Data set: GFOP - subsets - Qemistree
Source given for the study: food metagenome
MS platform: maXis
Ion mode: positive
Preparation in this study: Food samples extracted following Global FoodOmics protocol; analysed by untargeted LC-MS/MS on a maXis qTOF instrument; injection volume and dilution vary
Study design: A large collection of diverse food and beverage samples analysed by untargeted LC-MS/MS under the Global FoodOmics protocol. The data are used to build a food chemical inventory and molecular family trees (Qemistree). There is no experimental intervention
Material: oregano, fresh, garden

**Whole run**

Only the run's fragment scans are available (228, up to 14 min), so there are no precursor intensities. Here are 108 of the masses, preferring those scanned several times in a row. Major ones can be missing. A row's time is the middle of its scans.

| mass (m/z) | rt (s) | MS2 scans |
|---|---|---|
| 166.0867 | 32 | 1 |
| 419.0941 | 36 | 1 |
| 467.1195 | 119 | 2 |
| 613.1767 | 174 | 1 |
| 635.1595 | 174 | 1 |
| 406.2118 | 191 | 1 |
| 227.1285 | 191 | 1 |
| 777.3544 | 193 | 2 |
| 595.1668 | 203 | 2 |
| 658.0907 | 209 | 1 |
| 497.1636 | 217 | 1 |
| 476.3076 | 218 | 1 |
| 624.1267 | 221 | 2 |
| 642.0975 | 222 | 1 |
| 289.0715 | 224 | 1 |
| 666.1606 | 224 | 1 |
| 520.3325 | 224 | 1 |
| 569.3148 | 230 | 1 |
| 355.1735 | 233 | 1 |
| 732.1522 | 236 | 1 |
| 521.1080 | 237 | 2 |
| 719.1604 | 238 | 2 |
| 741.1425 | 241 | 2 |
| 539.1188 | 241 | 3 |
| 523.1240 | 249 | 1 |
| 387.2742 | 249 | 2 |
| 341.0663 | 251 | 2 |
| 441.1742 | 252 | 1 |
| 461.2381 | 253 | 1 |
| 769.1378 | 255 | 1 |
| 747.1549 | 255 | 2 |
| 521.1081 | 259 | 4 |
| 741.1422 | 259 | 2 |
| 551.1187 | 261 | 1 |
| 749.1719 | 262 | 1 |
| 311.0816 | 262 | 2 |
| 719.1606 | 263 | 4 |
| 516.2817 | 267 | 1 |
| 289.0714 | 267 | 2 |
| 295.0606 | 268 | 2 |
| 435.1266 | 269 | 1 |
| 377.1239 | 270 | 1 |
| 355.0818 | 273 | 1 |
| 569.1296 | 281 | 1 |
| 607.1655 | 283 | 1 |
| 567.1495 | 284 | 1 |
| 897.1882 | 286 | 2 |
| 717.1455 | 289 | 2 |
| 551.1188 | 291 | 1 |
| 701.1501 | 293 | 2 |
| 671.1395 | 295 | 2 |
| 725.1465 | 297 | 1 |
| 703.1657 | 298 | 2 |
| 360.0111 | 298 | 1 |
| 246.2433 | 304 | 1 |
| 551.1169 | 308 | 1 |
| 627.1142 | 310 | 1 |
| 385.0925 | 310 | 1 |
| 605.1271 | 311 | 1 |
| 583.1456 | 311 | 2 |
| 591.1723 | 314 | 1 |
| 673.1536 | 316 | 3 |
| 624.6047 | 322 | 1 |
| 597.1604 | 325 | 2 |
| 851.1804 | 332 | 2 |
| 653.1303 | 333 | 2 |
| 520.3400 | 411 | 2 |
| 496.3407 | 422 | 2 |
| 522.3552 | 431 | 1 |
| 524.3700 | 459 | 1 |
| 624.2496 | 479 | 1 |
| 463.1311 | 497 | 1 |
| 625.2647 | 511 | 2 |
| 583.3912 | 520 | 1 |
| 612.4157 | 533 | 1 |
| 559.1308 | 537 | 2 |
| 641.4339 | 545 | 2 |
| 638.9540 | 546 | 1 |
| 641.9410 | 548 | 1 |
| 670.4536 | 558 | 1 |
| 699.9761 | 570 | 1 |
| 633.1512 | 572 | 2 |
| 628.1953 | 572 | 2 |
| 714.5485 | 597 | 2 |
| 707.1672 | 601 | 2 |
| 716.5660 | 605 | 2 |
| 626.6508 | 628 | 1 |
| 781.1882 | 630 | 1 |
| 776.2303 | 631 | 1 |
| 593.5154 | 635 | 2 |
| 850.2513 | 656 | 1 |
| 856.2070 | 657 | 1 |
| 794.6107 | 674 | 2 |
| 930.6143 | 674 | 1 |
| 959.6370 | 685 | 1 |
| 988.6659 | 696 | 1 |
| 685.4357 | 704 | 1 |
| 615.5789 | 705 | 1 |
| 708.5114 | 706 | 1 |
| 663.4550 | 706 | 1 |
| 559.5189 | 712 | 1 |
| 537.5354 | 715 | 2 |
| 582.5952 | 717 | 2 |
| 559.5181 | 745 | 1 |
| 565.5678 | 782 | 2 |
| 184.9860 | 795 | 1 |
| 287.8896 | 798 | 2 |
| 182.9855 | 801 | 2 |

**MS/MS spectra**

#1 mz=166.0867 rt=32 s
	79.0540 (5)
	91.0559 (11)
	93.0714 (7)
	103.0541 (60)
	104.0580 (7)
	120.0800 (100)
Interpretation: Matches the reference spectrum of Phenylalanine. Formula C9H11NO2, ion [M+H]+, structure c1ccccc1CC(N)C(=O)O. Regioisomers cannot be ruled out by MS2.
Assigned peaks:
m/z 79.0540 C6H7+ from *c1ccccc1
m/z 103.0541 C8H7+ loss of CH5NO2
m/z 120.0800 C8H10N+ phenylalanine immonium

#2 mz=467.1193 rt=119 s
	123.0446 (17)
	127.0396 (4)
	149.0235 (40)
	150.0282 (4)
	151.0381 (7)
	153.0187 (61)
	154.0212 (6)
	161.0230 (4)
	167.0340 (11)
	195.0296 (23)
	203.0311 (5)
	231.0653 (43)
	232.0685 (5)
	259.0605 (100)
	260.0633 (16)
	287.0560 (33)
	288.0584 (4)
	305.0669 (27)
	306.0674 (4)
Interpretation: [M+H]+ of C21H22O12: Taxifolin 7-glucoside, O=C1c2c(O)cc(OC3OC(CO)C(O)C(O)C3O)cc2OC(c2ccc(O)c(O)c2)C1O, or an isomer much like it. Estimated probability 0.95.
Candidates for C21H22O12 [M+H]+, with the chance of each:
Taxifolin 7-glucoside, O=C1c2c(O)cc(OC3OC(CO)C(O)C(O)C3O)cc2OC(c2ccc(O)c(O)c2)C1O, p=9%
Taxifolin-3-glucoside, O=C1c2c(O)cc(O)cc2OC(c2ccc(O)c(O)c2)C1OC1OC(CO)C(O)C(O)C1O, p=5%
O=C1c2c(O)cc(O)cc2OC(c2ccc(O)c(OC3OC(CO)C(O)C(O)C3O)c2)C1O, p=4%
other, p=82%
Assigned peaks:
m/z 123.0446 C7H7O2+
m/z 149.0235 C8H5O3+
m/z 153.0187 C7H5O4+
m/z 161.0230 C9H5O3+
m/z 167.0340 C8H7O4+
m/z 195.0296 C9H7O5+
m/z 231.0653 C13H11O4+
m/z 259.0605 C14H11O5+
m/z 287.0560 C15H11O6+
m/z 305.0669 C15H13O7+

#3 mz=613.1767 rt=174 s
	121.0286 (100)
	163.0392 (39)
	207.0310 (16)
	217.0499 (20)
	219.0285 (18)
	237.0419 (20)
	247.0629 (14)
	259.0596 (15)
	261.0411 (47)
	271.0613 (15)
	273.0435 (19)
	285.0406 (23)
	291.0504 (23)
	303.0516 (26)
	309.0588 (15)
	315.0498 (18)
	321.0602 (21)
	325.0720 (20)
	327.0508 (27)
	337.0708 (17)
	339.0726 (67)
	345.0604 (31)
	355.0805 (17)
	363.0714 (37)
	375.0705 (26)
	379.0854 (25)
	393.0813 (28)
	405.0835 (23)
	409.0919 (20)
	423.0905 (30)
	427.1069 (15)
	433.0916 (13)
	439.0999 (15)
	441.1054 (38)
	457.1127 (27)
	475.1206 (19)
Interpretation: Tentatively O=C(CC(=O)c1c(O)c(C2OC(CO)C(O)C(O)C2O)c(O)c(C2OC(CO)C(O)C(O)C2O)c1O)c1ccc(O)cc1 or a related isomer (C27H32O16, [M+H]+). Estimated probability 0.52.
Candidates for C27H32O16 [M+H]+, with the chance of each:
O=C(CC(=O)c1c(O)c(C2OC(CO)C(O)C(O)C2O)c(O)c(C2OC(CO)C(O)C(O)C2O)c1O)c1ccc(O)cc1, p=41%
O=C1CC(O)(c2ccc(O)cc2)Oc2c1c(O)c(C1OC(CO)C(O)C(O)C1O)c(O)c2C1OC(CO)C(O)C(O)C1O, p=14%
other, p=45%
Assigned peaks:
m/z 121.0286 C7H5O2+
m/z 163.0392 C9H7O3+
m/z 217.0499 C12H9O4+
m/z 219.0285 C11H7O5+
m/z 259.0596 C14H11O5+
m/z 271.0613 C15H11O5+
m/z 285.0406 C15H9O6+
m/z 291.0504 C14H11O7+
m/z 303.0516 C15H11O7+
m/z 315.0498 C16H11O7+
m/z 321.0602 C15H13O8+
m/z 325.0720 C18H13O6+
m/z 327.0508 C17H11O7+
m/z 337.0708 C19H13O6+
m/z 339.0726 C15H15O9+
m/z 345.0604 C17H13O8+
m/z 355.0805 C19H15O7+
m/z 363.0714 C17H15O9+
m/z 375.0705 C18H15O9+
m/z 393.0813 C18H17O10+
m/z 405.0835 C19H17O10+
m/z 433.0916 C24H17O8+
m/z 441.1054 C19H21O12+

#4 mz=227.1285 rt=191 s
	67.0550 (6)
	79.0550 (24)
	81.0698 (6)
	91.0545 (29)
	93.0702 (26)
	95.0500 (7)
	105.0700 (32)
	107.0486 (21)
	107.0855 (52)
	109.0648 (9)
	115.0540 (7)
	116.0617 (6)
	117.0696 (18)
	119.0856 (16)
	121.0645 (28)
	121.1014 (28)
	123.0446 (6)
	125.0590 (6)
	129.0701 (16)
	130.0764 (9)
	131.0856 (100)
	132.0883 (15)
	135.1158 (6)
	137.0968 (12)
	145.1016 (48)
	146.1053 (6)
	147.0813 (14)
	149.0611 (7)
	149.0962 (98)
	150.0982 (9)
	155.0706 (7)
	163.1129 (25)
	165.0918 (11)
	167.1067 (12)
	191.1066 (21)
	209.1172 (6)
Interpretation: [M+H]+, C12H18O4, O=C(O)CC1CCC(=O)C1CC=CCCO, 12-hydroxyjasmonic acid [level 2].
Assigned peaks:
m/z 79.0550 C6H7+
m/z 81.0698 C6H9+
m/z 91.0545 C7H7+
m/z 93.0702 C7H9+
m/z 95.0500 C6H7O+
m/z 105.0700 C8H9+
m/z 107.0486 C7H7O+
m/z 107.0855 C8H11+
m/z 109.0648 C7H9O+
m/z 115.0540 C9H7+
m/z 117.0696 C9H9+
m/z 119.0856 C9H11+
m/z 121.0645 C8H9O+
m/z 121.1014 C9H13+
m/z 125.0590 C7H9O2+
m/z 129.0701 C10H9+
m/z 131.0856 C10H11+
m/z 137.0968 C9H13O+ loss of C3H6O3
m/z 145.1016 C11H13+
m/z 147.0813 C10H11O+
m/z 149.0962 C10H13O+ loss of C2H6O3
m/z 155.0706 C8H11O3+ from *CC1C(=O)CCC1CC(=O)O
m/z 163.1129 C11H15O+ loss of CH2O2 + H2O
m/z 165.0918 C10H13O2+ loss of C2H6O2
m/z 167.1067 C10H15O2+ from *C1CCC(=O)C1CC=CCCO
m/z 191.1066 C12H15O2+ loss of 2 H2O
m/z 209.1172 C12H17O3+ loss of H2O

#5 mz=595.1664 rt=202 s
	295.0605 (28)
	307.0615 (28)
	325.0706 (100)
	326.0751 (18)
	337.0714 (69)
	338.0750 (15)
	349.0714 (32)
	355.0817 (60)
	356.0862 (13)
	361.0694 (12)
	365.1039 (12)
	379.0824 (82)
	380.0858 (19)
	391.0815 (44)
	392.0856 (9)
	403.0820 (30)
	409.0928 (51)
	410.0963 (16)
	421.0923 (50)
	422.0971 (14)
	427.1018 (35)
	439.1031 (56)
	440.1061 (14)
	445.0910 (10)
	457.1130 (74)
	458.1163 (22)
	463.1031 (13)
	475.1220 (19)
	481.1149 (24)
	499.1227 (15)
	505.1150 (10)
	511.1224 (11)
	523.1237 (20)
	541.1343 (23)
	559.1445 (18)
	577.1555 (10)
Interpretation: Vicenin 2, C27H30O15, [M+H]+, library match (level 2). SMILES O=c1cc(-c2ccc(O)cc2)oc2c(C3OC(CO)C(O)C(O)C3O)c(O)c(C3OC(CO)C(O)C(O)C3O)c(O)c12 Ambiguous: 5,7-dihydroxy-3-(4-hydroxyphenyl)-6,8-bis[3,4,5-trihydroxy-6-(hydroxymethyl)oxan-2-yl]chromen-4-one (O=c1c(-c2ccc(O)cc2)coc2c(C3OC(CO)C(O)C(O)C3O)c(O)c(C3OC(CO)C(O)C(O)C3O)c(O)c12) fits too.
Assigned peaks:
m/z 295.0605 C17H11O5+
m/z 307.0615 C18H11O5+
m/z 325.0706 C18H13O6+
m/z 337.0714 C19H13O6+
m/z 355.0817 C19H15O7+
m/z 365.1039 C21H17O6+
m/z 427.1018 C22H19O9+
m/z 457.1130 C23H21O10+
m/z 463.1031 C25H19O9+
m/z 481.1149 C25H21O10+
m/z 499.1227 C25H23O11+
m/z 511.1224 C26H23O11+
m/z 523.1237 C27H23O11+
m/z 541.1343 C27H25O12+ loss of 3 H2O
m/z 559.1445 C27H27O13+ loss of 2 H2O
m/z 577.1555 C27H29O14+ loss of H2O

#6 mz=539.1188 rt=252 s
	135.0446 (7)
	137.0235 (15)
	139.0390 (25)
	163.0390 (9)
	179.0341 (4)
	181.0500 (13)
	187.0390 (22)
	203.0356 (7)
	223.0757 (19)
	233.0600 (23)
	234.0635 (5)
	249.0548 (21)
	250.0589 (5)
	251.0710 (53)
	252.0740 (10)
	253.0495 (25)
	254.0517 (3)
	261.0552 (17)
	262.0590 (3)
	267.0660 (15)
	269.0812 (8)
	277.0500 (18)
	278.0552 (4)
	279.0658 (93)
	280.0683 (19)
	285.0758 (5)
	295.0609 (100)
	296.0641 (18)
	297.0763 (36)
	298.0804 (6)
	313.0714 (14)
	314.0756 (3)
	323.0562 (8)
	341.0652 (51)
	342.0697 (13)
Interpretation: [M+H]+ of C27H22O12: Lithospermic acid, O=C(C=Cc1ccc(O)c2c1C(C(=O)O)C(c1ccc(O)c(O)c1)O2)OC(Cc1ccc(O)c(O)c1)C(=O)O, or an isomer much like it. Estimated probability 0.92.
Candidates for C27H22O12 [M+H]+, with the chance of each:
Lithospermic acid, O=C(C=Cc1ccc(O)c2c1C(C(=O)O)C(c1ccc(O)c(O)c1)O2)OC(Cc1ccc(O)c(O)c1)C(=O)O, p=19%
O=C(O)C=Cc1ccc(O)c2c1C(C(=O)OC(Cc1ccc(O)c(O)c1)C(=O)O)C(c1ccc(O)c(O)c1)O2, p=11%
O=C(O)C=Cc1ccc(O)c(O)c1C(=Cc1ccc(O)c(O)c1)C(=O)OC(Cc1ccc(O)c(O)c1)C(=O)O, p=3%
other, p=67%
Assigned peaks:
m/z 135.0446 C8H7O2+
m/z 137.0235 C7H5O3+
m/z 139.0390 C7H7O3+
m/z 163.0390 C9H7O3+
m/z 181.0500 C9H9O4+
m/z 187.0390 C11H7O3+
m/z 223.0757 C15H11O2+
m/z 233.0600 C16H9O2+
m/z 249.0548 C16H9O3+
m/z 251.0710 C16H11O3+
m/z 253.0495 C15H9O4+
m/z 261.0552 C17H9O3+
m/z 267.0660 C16H11O4+
m/z 269.0812 C16H13O4+
m/z 277.0500 C17H9O4+
m/z 279.0658 C17H11O4+
m/z 285.0758 C16H13O5+
m/z 295.0609 C17H11O5+
m/z 297.0763 C17H13O5+
m/z 313.0714 C17H13O6+
m/z 323.0562 C18H11O6+
m/z 341.0652 C18H13O7+

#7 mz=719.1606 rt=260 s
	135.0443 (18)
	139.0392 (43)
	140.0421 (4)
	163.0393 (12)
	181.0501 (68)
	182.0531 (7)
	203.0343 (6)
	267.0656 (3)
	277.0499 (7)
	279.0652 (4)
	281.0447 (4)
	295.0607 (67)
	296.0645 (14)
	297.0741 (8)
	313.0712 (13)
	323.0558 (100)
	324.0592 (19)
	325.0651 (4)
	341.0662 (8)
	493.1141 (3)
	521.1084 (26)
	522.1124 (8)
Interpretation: Putatively Salvianolic acid B (C36H30O16, [M+H]+): O=C(C=Cc1ccc(O)c2c1C(C(=O)OC(Cc1ccc(O)c(O)c1)C(=O)O)C(c1ccc(O)c(O)c1)O2)OC(Cc1ccc(O)c(O)c1)C(=O)O Stereochemistry is not determined.
Assigned peaks:
m/z 135.0443 C8H7O2+
m/z 139.0392 C7H7O3+
m/z 163.0393 C9H7O3+ caffeoyl acylium
m/z 181.0501 C9H9O4+ from *C(Cc1ccc(O)c(O)c1)C(=O)O
m/z 203.0343 C11H7O4+
m/z 267.0656 C16H11O4+
m/z 277.0499 C17H9O4+
m/z 279.0652 C17H11O4+
m/z 281.0447 C16H9O5+
m/z 295.0607 C17H11O5+
m/z 313.0712 C17H13O6+
m/z 323.0558 C18H11O6+
m/z 341.0662 C18H13O7+
m/z 493.1141 C26H21O10+
m/z 521.1084 C27H21O11+

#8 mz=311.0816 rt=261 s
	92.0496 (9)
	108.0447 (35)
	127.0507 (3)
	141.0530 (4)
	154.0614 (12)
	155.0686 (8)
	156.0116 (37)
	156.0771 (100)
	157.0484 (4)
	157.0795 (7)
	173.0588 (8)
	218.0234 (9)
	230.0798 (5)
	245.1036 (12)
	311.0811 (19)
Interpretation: [M+H]+ of C12H14N4O4S, probably Sulfadimethoxine, COc1cc(NS(=O)(=O)c2ccc(N)cc2)nc(OC)n1. Estimated probability 0.79.
Candidates for C12H14N4O4S [M+H]+, with the chance of each:
Sulfadimethoxine, COc1cc(NS(=O)(=O)c2ccc(N)cc2)nc(OC)n1, p=79%
sulphamoprine, COc1cc(OC)nc(NS(=O)(=O)c2ccc(N)cc2)n1, p=9%
Sulfadoxine, COc1ncnc(NS(=O)(=O)c2ccc(N)cc2)c1OC, p=5%
other, p=7%
Assigned peaks:
m/z 92.0496 C6H6N+ from *c1ccc(N)cc1
m/z 108.0447 C6H6NO+
m/z 154.0614 C6H8N3O2+ from *Nc1cc(OC)nc(OC)n1
m/z 156.0116 C6H6NO2S+ from *S(=O)(=O)c1ccc(N)cc1
m/z 156.0771 C6H10N3O2+ from *Nc1cc(OC)nc(OC)n1
m/z 218.0234 C6H8N3O4S+ from *S(=O)(=O)Nc1cc(OC)nc(OC)n1
m/z 245.1036 C12H13N4O2+ loss of H2O2S
m/z 311.0811 precursor

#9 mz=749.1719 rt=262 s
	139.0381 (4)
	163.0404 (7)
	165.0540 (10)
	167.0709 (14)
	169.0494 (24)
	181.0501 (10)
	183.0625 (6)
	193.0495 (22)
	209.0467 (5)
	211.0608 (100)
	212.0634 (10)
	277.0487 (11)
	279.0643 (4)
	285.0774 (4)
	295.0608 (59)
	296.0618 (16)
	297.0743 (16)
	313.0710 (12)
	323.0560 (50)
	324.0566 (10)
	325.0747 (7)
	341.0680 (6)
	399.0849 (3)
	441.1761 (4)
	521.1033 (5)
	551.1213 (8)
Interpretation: Tentatively COC(=O)C(Cc1cc(O)c(O)c(O)c1)OC(=O)C=Cc1ccc(O)c2c1C(C(=O)OC(Cc1ccc(O)c(O)c1)C(=O)O)C(c1ccc(O)c(O)c1)O2 or a related isomer (C37H32O17, [M+H]+). Estimated probability 0.52.
Assigned peaks:
m/z 165.0540 C9H9O3+
m/z 167.0709 C9H11O3+
m/z 169.0494 C8H9O4+
m/z 181.0501 C9H9O4+
m/z 193.0495 C10H9O4+
m/z 211.0608 C10H11O5+
m/z 295.0608 C17H11O5+
m/z 313.0710 C17H13O6+
m/z 323.0560 C18H11O6+
m/z 551.1213 C28H23O12+

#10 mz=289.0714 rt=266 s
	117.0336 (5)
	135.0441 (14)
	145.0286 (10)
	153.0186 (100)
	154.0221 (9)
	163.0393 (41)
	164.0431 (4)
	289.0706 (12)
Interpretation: Level 2: Eriodictyol | C15H12O6 | [M+H]+ | O=C1CC(c2ccc(O)c(O)c2)Oc2cc(O)cc(O)c21 The spectrum does not separate it from O=C1c2cc(O)cc(O)c2OCC1c1ccc(O)c(O)c1.
Assigned peaks:
m/z 117.0336 C8H5O+
m/z 135.0441 C8H7O2+
m/z 145.0286 C9H5O2+
m/z 153.0186 C7H5O4+
m/z 163.0393 C9H7O3+
m/z 289.0706 precursor

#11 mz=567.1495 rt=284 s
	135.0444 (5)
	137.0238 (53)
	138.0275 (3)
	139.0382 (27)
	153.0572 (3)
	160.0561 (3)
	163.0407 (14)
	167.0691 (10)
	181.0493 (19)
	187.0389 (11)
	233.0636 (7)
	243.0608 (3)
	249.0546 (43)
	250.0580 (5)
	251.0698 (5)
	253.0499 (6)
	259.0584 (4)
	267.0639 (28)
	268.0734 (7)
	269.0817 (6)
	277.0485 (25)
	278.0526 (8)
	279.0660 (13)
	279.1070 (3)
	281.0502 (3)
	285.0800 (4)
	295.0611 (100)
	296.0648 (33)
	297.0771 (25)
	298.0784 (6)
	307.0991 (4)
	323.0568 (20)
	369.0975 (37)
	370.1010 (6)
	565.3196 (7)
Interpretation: Tentatively CCOC(=O)C1c2c(C=CC(=O)OC(Cc3ccc(O)c(O)c3)C(=O)O)ccc(O)c2OC1c1ccc(O)c(O)c1 or a related isomer (C29H26O12, [M+H]+). Estimated probability 0.50.
Candidates for C29H26O12 [M+H]+, with the chance of each:
CCOC(=O)C1c2c(C=CC(=O)OC(Cc3ccc(O)c(O)c3)C(=O)O)ccc(O)c2OC1c1ccc(O)c(O)c1, p=34%
Dimethyl Lithospermate, COC(=O)C(Cc1ccc(O)c(O)c1)OC(=O)C=Cc1ccc(O)c2c1C(C(=O)OC)C(c1ccc(O)c(O)c1)O2, p=19%
CCOC(=O)C1Oc2c(C=CC(=O)OC(Cc3ccc(O)c(O)c3)C(=O)O)ccc(O)c2C1c1ccc(O)c(O)c1, p=6%
other, p=41%
Assigned peaks:
m/z 135.0444 C8H7O2+
m/z 137.0238 C7H5O3+
m/z 181.0493 C9H9O4+
m/z 187.0389 C11H7O3+
m/z 249.0546 C16H9O3+
m/z 251.0698 C16H11O3+
m/z 253.0499 C15H9O4+
m/z 269.0817 C16H13O4+
m/z 279.0660 C17H11O4+
m/z 295.0611 C17H11O5+
m/z 297.0771 C17H13O5+
m/z 323.0568 C18H11O6+
m/z 369.0975 C20H17O7+

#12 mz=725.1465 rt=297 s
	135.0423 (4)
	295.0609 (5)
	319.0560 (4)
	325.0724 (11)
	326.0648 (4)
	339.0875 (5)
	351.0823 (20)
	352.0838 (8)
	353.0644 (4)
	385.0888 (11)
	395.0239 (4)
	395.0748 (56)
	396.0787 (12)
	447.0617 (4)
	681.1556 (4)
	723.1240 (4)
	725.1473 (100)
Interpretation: Tentatively O=CC(Cc1ccc(O)c(O)c1)OC(=O)C1c2c(C=CC(=O)OC(Cc3ccc(O)c(O)c3)C(=O)O)ccc(O)c2OC1c1ccc(O)c(O)c1 or a related isomer (C36H30O15, [M+Na]+). This ion alone may not settle the call. Estimated probability 0.51.
Assigned peaks:
m/z 135.0423 C6H8NaO2+
m/z 295.0609 C17H11O5+
m/z 325.0724 C18H13O6+
m/z 339.0875 C19H15O6+
m/z 353.0644 C17H14NaO7+
m/z 385.0888 C18H18NaO8+
m/z 395.0748 C19H16NaO8+
m/z 725.1473 precursor

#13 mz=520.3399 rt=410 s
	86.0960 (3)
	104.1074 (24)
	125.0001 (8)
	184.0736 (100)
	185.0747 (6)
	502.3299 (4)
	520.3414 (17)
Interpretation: [M+H]+ of LPC 18:2, C26H50NO7P (rule-based lipid annotation).
Assigned peaks:
m/z 104.1074 C5H14NO+
m/z 125.0001 C2H6O4P+
m/z 184.0736 C5H15NO4P+
m/z 520.3414 precursor

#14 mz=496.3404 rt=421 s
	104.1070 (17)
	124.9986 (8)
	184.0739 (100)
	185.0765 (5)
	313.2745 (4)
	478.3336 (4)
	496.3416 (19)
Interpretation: lysophosphatidylcholine; LPC 16:0; C24H50NO7P; [M+H]+.
Assigned peaks:
m/z 104.1070 C5H14NO+
m/z 184.0739 C5H15NO4P+
m/z 313.2745 C19H37O3+
m/z 496.3416 precursor

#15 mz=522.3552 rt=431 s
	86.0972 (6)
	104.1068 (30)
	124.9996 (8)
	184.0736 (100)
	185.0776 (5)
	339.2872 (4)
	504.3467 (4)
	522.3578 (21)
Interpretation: Level 3: LPC 18:1 | C26H52NO7P | [M+H]+.
Assigned peaks:
m/z 86.0972 C5H12N+
m/z 104.1068 C5H14NO+
m/z 124.9996 C2H6O4P+
m/z 184.0736 C5H15NO4P+
m/z 504.3467 C26H51NO6P+ loss of H2O
m/z 522.3578 precursor

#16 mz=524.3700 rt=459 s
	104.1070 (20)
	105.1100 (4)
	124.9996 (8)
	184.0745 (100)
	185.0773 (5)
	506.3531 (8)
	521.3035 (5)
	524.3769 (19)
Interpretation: LPC 18:0, C26H54NO7P, [M+H]+; lysophosphatidylcholine by its class-specific fragments. Branching and the place of the chain on the backbone are not determined.
Assigned peaks:
m/z 104.1070 C5H14NO+
m/z 124.9996 C2H6O4P+
m/z 184.0745 C5H15NO4P+
m/z 524.3769 precursor

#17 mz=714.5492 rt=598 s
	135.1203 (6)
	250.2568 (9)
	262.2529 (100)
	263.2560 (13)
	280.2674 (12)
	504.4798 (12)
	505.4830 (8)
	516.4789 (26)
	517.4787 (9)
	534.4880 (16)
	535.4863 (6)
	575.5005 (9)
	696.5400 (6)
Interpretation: Tentatively the lipid HexCer 34:2;O3 (C40H75NO9, [M+H]+). Estimated probability 0.52.
Assigned peaks:
m/z 262.2529 C18H32N+
m/z 504.4798 C33H62NO2+
m/z 516.4789 C34H62NO2+
m/z 517.4787 C38H61+
m/z 534.4880 C34H64NO3+
m/z 535.4863 C38H63O+
m/z 696.5400 C40H74NO8+ loss of H2O

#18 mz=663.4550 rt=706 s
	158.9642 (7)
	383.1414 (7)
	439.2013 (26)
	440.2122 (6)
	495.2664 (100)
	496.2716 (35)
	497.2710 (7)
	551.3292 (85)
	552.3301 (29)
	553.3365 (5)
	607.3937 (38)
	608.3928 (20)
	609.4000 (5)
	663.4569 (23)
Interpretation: Putatively Tris(2,4-di-tert-butylphenyl)phosphate (C42H63O4P, [M+H]+): CC(C)(C)c1ccc(OP(=O)(Oc2ccc(C(C)(C)C)cc2C(C)(C)C)Oc2ccc(C(C)(C)C)cc2C(C)(C)C)c(C(C)(C)C)c1 Stereochemistry is not determined.
Assigned peaks:
m/z 383.1414 C22H24O4P+
m/z 495.2664 C30H40O4P+
m/z 551.3292 C34H48O4P+
m/z 607.3937 C38H56O4P+ loss of C4H8
m/z 663.4569 precursor

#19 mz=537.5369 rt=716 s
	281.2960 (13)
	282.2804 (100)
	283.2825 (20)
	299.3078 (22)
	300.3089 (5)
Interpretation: Tentatively N-[2-(hexadecanoylamino)ethyl]hexadecanamide, CCCCCCCCCCCCCCCC(=O)NCCNC(=O)CCCCCCCCCCCCCCC or a related isomer (C34H68N2O2, [M+H]+). Estimated probability 0.68. Likely class: Fatty Acyls.
Assigned peaks:
m/z 281.2960 C18H37N2+
m/z 282.2804 C18H36NO+

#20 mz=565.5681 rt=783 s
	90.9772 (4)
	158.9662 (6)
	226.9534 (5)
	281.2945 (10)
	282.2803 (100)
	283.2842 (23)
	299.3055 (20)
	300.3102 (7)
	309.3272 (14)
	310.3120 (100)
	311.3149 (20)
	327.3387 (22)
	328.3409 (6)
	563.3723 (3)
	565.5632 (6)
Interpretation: Tentatively N-[2-(hexadecanoylamino)ethyl]octadecanamide, CCCCCCCCCCCCCCCCCC(=O)NCCNC(=O)CCCCCCCCCCCCCCC or a related isomer (C36H72N2O2, [M+H]+). Estimated probability 0.63.
Assigned peaks:
m/z 281.2945 C18H37N2+
m/z 282.2803 C18H36NO+
m/z 299.3055 C18H39N2O+
m/z 309.3272 C20H41N2+
m/z 310.3120 C20H40NO+
m/z 327.3387 C20H43N2O+
m/z 565.5632 precursor

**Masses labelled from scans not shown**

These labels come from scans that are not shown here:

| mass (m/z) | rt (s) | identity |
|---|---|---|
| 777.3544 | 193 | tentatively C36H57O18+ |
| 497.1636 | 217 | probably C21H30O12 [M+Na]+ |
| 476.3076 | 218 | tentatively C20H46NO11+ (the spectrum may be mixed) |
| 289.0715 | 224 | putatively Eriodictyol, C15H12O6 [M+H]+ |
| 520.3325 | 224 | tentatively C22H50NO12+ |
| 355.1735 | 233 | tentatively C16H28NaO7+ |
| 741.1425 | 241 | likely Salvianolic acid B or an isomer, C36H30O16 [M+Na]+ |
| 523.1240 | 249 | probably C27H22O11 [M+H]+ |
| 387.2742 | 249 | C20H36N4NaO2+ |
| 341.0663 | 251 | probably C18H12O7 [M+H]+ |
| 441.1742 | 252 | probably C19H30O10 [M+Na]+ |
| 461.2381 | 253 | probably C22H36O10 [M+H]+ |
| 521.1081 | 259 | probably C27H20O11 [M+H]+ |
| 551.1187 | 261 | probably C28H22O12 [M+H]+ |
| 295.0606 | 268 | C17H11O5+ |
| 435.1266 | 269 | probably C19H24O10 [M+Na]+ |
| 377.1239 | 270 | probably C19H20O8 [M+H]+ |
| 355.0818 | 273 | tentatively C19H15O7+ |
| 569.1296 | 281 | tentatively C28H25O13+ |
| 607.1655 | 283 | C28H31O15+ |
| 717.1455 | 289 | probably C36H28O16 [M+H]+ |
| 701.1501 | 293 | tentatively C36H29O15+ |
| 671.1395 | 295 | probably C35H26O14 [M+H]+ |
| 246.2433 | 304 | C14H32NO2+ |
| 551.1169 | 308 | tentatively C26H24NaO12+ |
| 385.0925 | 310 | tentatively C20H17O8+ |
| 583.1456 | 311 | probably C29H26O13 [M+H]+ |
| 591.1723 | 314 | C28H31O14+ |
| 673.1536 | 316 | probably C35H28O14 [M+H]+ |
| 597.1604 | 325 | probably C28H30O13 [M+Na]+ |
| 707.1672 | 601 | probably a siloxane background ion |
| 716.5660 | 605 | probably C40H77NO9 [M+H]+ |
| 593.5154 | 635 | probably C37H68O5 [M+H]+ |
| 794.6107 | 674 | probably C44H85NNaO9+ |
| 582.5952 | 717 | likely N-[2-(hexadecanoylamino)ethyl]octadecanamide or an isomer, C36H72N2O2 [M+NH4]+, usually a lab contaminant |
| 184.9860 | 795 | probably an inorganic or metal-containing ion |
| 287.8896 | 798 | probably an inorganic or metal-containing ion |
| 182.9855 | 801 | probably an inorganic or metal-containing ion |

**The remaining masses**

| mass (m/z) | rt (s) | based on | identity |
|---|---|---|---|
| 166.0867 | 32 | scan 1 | putatively Phenylalanine, C9H11NO2 [M+H]+ |
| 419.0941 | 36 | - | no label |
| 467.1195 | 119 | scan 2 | Taxifolin 7-glucoside or an isomer, C21H22O12 [M+H]+ |
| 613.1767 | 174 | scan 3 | tentatively O=C(CC(=O)c1c(O)c(C2OC(CO)C(O)C(O)C2O)c(O)c(C2OC(CO)C(O)C(O)C2O)c1O)c1ccc(O)cc1 or an isomer, C27H32O16 [M+H]+ |
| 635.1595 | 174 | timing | probably [M+Na]+ of the molecule that gives 613.1767 (C27H32O16) |
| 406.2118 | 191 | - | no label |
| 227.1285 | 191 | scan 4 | putatively 12-hydroxyjasmonic acid, C12H18O4 [M+H]+ |
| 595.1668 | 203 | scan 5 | putatively Vicenin 2 or an isomer, C27H30O15 [M+H]+ |
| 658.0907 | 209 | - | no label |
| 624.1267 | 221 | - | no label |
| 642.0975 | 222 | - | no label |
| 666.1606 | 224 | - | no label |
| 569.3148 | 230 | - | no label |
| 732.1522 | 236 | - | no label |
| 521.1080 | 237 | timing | probably [M+H-H2O]+ of the molecule that gives 539.1188 (Lithospermic acid or an isomer) |
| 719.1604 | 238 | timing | probably [M+H]+ of the molecule that gives 741.1425 (likely Salvianolic acid B or an isomer) |
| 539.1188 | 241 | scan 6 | Lithospermic acid or an isomer, C27H22O12 [M+H]+ |
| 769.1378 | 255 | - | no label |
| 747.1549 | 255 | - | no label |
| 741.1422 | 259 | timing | probably [M+Na]+ of the molecule that gives 719.1606 (putatively Salvianolic acid B) |
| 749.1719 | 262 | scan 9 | tentatively COC(=O)C(Cc1cc(O)c(O)c(O)c1)OC(=O)C=Cc1ccc(O)c2c1C(C(=O)OC(Cc1ccc(O)c(O)c1)C(=O)O)C(c1ccc(O)c(O)c1)O2 or an isomer, C37H32O17 [M+H]+ |
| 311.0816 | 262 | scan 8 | likely Sulfadimethoxine, C12H14N4O4S [M+H]+, often an added standard |
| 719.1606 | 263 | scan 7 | putatively Salvianolic acid B, C36H30O16 [M+H]+ |
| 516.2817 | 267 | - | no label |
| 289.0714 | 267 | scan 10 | putatively Eriodictyol or an isomer, C15H12O6 [M+H]+ |
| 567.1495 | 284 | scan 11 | tentatively CCOC(=O)C1c2c(C=CC(=O)OC(Cc3ccc(O)c(O)c3)C(=O)O)ccc(O)c2OC1c1ccc(O)c(O)c1 or an isomer, C29H26O12 [M+H]+ |
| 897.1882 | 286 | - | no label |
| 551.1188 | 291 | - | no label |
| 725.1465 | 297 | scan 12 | tentatively O=CC(Cc1ccc(O)c(O)c1)OC(=O)C1c2c(C=CC(=O)OC(Cc3ccc(O)c(O)c3)C(=O)O)ccc(O)c2OC1c1ccc(O)c(O)c1 or an isomer, C36H30O15 [M+Na]+ |
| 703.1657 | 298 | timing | probably [M+H]+ of the molecule that gives 725.1465 (C36H30O15) |
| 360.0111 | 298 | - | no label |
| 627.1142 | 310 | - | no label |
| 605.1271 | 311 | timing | probably [M+Na]+ of the molecule that gives 583.1456 (C29H26O13) |
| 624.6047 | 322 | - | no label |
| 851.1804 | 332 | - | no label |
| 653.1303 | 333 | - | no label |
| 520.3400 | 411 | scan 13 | LPC 18:2, C26H50NO7P [M+H]+ |
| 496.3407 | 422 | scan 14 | LPC 16:0, C24H50NO7P [M+H]+ |
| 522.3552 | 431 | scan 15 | LPC 18:1, C26H52NO7P [M+H]+ |
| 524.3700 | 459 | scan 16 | LPC 18:0, C26H54NO7P [M+H]+ |
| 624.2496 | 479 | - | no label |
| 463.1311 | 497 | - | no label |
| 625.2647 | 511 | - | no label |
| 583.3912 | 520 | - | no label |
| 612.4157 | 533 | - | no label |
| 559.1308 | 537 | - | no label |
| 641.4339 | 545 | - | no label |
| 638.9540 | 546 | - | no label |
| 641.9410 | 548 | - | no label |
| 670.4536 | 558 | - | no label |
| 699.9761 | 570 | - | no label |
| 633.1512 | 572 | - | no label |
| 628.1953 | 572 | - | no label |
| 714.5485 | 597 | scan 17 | tentatively HexCer 34:2;O3, C40H75NO9 [M+H]+ |
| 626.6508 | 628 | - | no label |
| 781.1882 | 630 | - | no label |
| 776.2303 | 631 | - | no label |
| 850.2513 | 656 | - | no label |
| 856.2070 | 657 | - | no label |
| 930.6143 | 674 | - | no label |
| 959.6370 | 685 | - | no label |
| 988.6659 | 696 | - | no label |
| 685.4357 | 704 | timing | probably [M+Na]+ of the molecule that gives 663.4550 (putatively Tris(2,4-di-tert-butylphenyl)phosphate), usually a lab contaminant |
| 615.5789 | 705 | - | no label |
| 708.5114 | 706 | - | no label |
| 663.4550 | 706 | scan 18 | putatively Tris(2,4-di-tert-butylphenyl)phosphate, C42H63O4P [M+H]+, usually a lab contaminant |
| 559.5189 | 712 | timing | probably [M+Na]+ of the molecule that gives 537.5354 (tentatively N-[2-(hexadecanoylamino)ethyl]hexadecanamide or an isomer), usually a lab contaminant |
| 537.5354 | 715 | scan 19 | tentatively N-[2-(hexadecanoylamino)ethyl]hexadecanamide or an isomer, C34H68N2O2 [M+H]+, usually a lab contaminant |
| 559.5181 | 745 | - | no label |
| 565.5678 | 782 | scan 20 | tentatively N-[2-(hexadecanoylamino)ethyl]octadecanamide or an isomer, C36H72N2O2 [M+H]+, usually a lab contaminant |

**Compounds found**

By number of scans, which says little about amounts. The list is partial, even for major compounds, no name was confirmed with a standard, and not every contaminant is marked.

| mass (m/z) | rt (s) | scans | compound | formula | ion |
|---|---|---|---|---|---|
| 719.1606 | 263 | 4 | putatively Salvianolic acid B | C36H30O16 | [M+H]+ |
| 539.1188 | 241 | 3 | Lithospermic acid or an isomer | C27H22O12 | [M+H]+ |
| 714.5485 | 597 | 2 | tentatively HexCer 34:2;O3 | C40H75NO9 | [M+H]+ |
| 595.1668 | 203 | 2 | putatively Vicenin 2 or an isomer | C27H30O15 | [M+H]+ |
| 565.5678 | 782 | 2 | tentatively N-[2-(hexadecanoylamino)ethyl]octadecanamide or an isomer, usually a lab contaminant | C36H72N2O2 | [M+H]+ |
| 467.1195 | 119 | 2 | Taxifolin 7-glucoside or an isomer | C21H22O12 | [M+H]+ |
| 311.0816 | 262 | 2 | likely Sulfadimethoxine, often an added standard | C12H14N4O4S | [M+H]+ |
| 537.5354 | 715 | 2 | tentatively N-[2-(hexadecanoylamino)ethyl]hexadecanamide or an isomer, usually a lab contaminant | C34H68N2O2 | [M+H]+ |
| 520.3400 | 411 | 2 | LPC 18:2 | C26H50NO7P | [M+H]+ |
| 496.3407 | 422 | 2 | LPC 16:0 | C24H50NO7P | [M+H]+ |
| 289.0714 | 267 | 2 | putatively Eriodictyol or an isomer | C15H12O6 | [M+H]+ |
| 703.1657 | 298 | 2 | tentatively O=CC(Cc1ccc(O)c(O)c1)OC(=O)C1c2c(C=CC(=O)OC(Cc3ccc(O)c(O)c3)C(=O)O)ccc(O)c2OC1c1ccc(O)c(O)c1 or an isomer | C36H30O15 | probably [M+H]+ |
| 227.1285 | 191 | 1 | putatively 12-hydroxyjasmonic acid | C12H18O4 | [M+H]+ |
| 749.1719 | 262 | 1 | tentatively COC(=O)C(Cc1cc(O)c(O)c(O)c1)OC(=O)C=Cc1ccc(O)c2c1C(C(=O)OC(Cc1ccc(O)c(O)c1)C(=O)O)C(c1ccc(O)c(O)c1)O2 or an isomer | C37H32O17 | [M+H]+ |
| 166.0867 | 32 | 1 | putatively Phenylalanine | C9H11NO2 | [M+H]+ |
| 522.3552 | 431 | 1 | LPC 18:1 | C26H52NO7P | [M+H]+ |
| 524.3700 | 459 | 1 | LPC 18:0 | C26H54NO7P | [M+H]+ |
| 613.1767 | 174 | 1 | tentatively O=C(CC(=O)c1c(O)c(C2OC(CO)C(O)C(O)C2O)c(O)c(C2OC(CO)C(O)C(O)C2O)c1O)c1ccc(O)cc1 or an isomer | C27H32O16 | [M+H]+ |
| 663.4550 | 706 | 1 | putatively Tris(2,4-di-tert-butylphenyl)phosphate, usually a lab contaminant | C42H63O4P | [M+H]+ |
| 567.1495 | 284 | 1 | tentatively CCOC(=O)C1c2c(C=CC(=O)OC(Cc3ccc(O)c(O)c3)C(=O)O)ccc(O)c2OC1c1ccc(O)c(O)c1 or an isomer | C29H26O12 | [M+H]+ |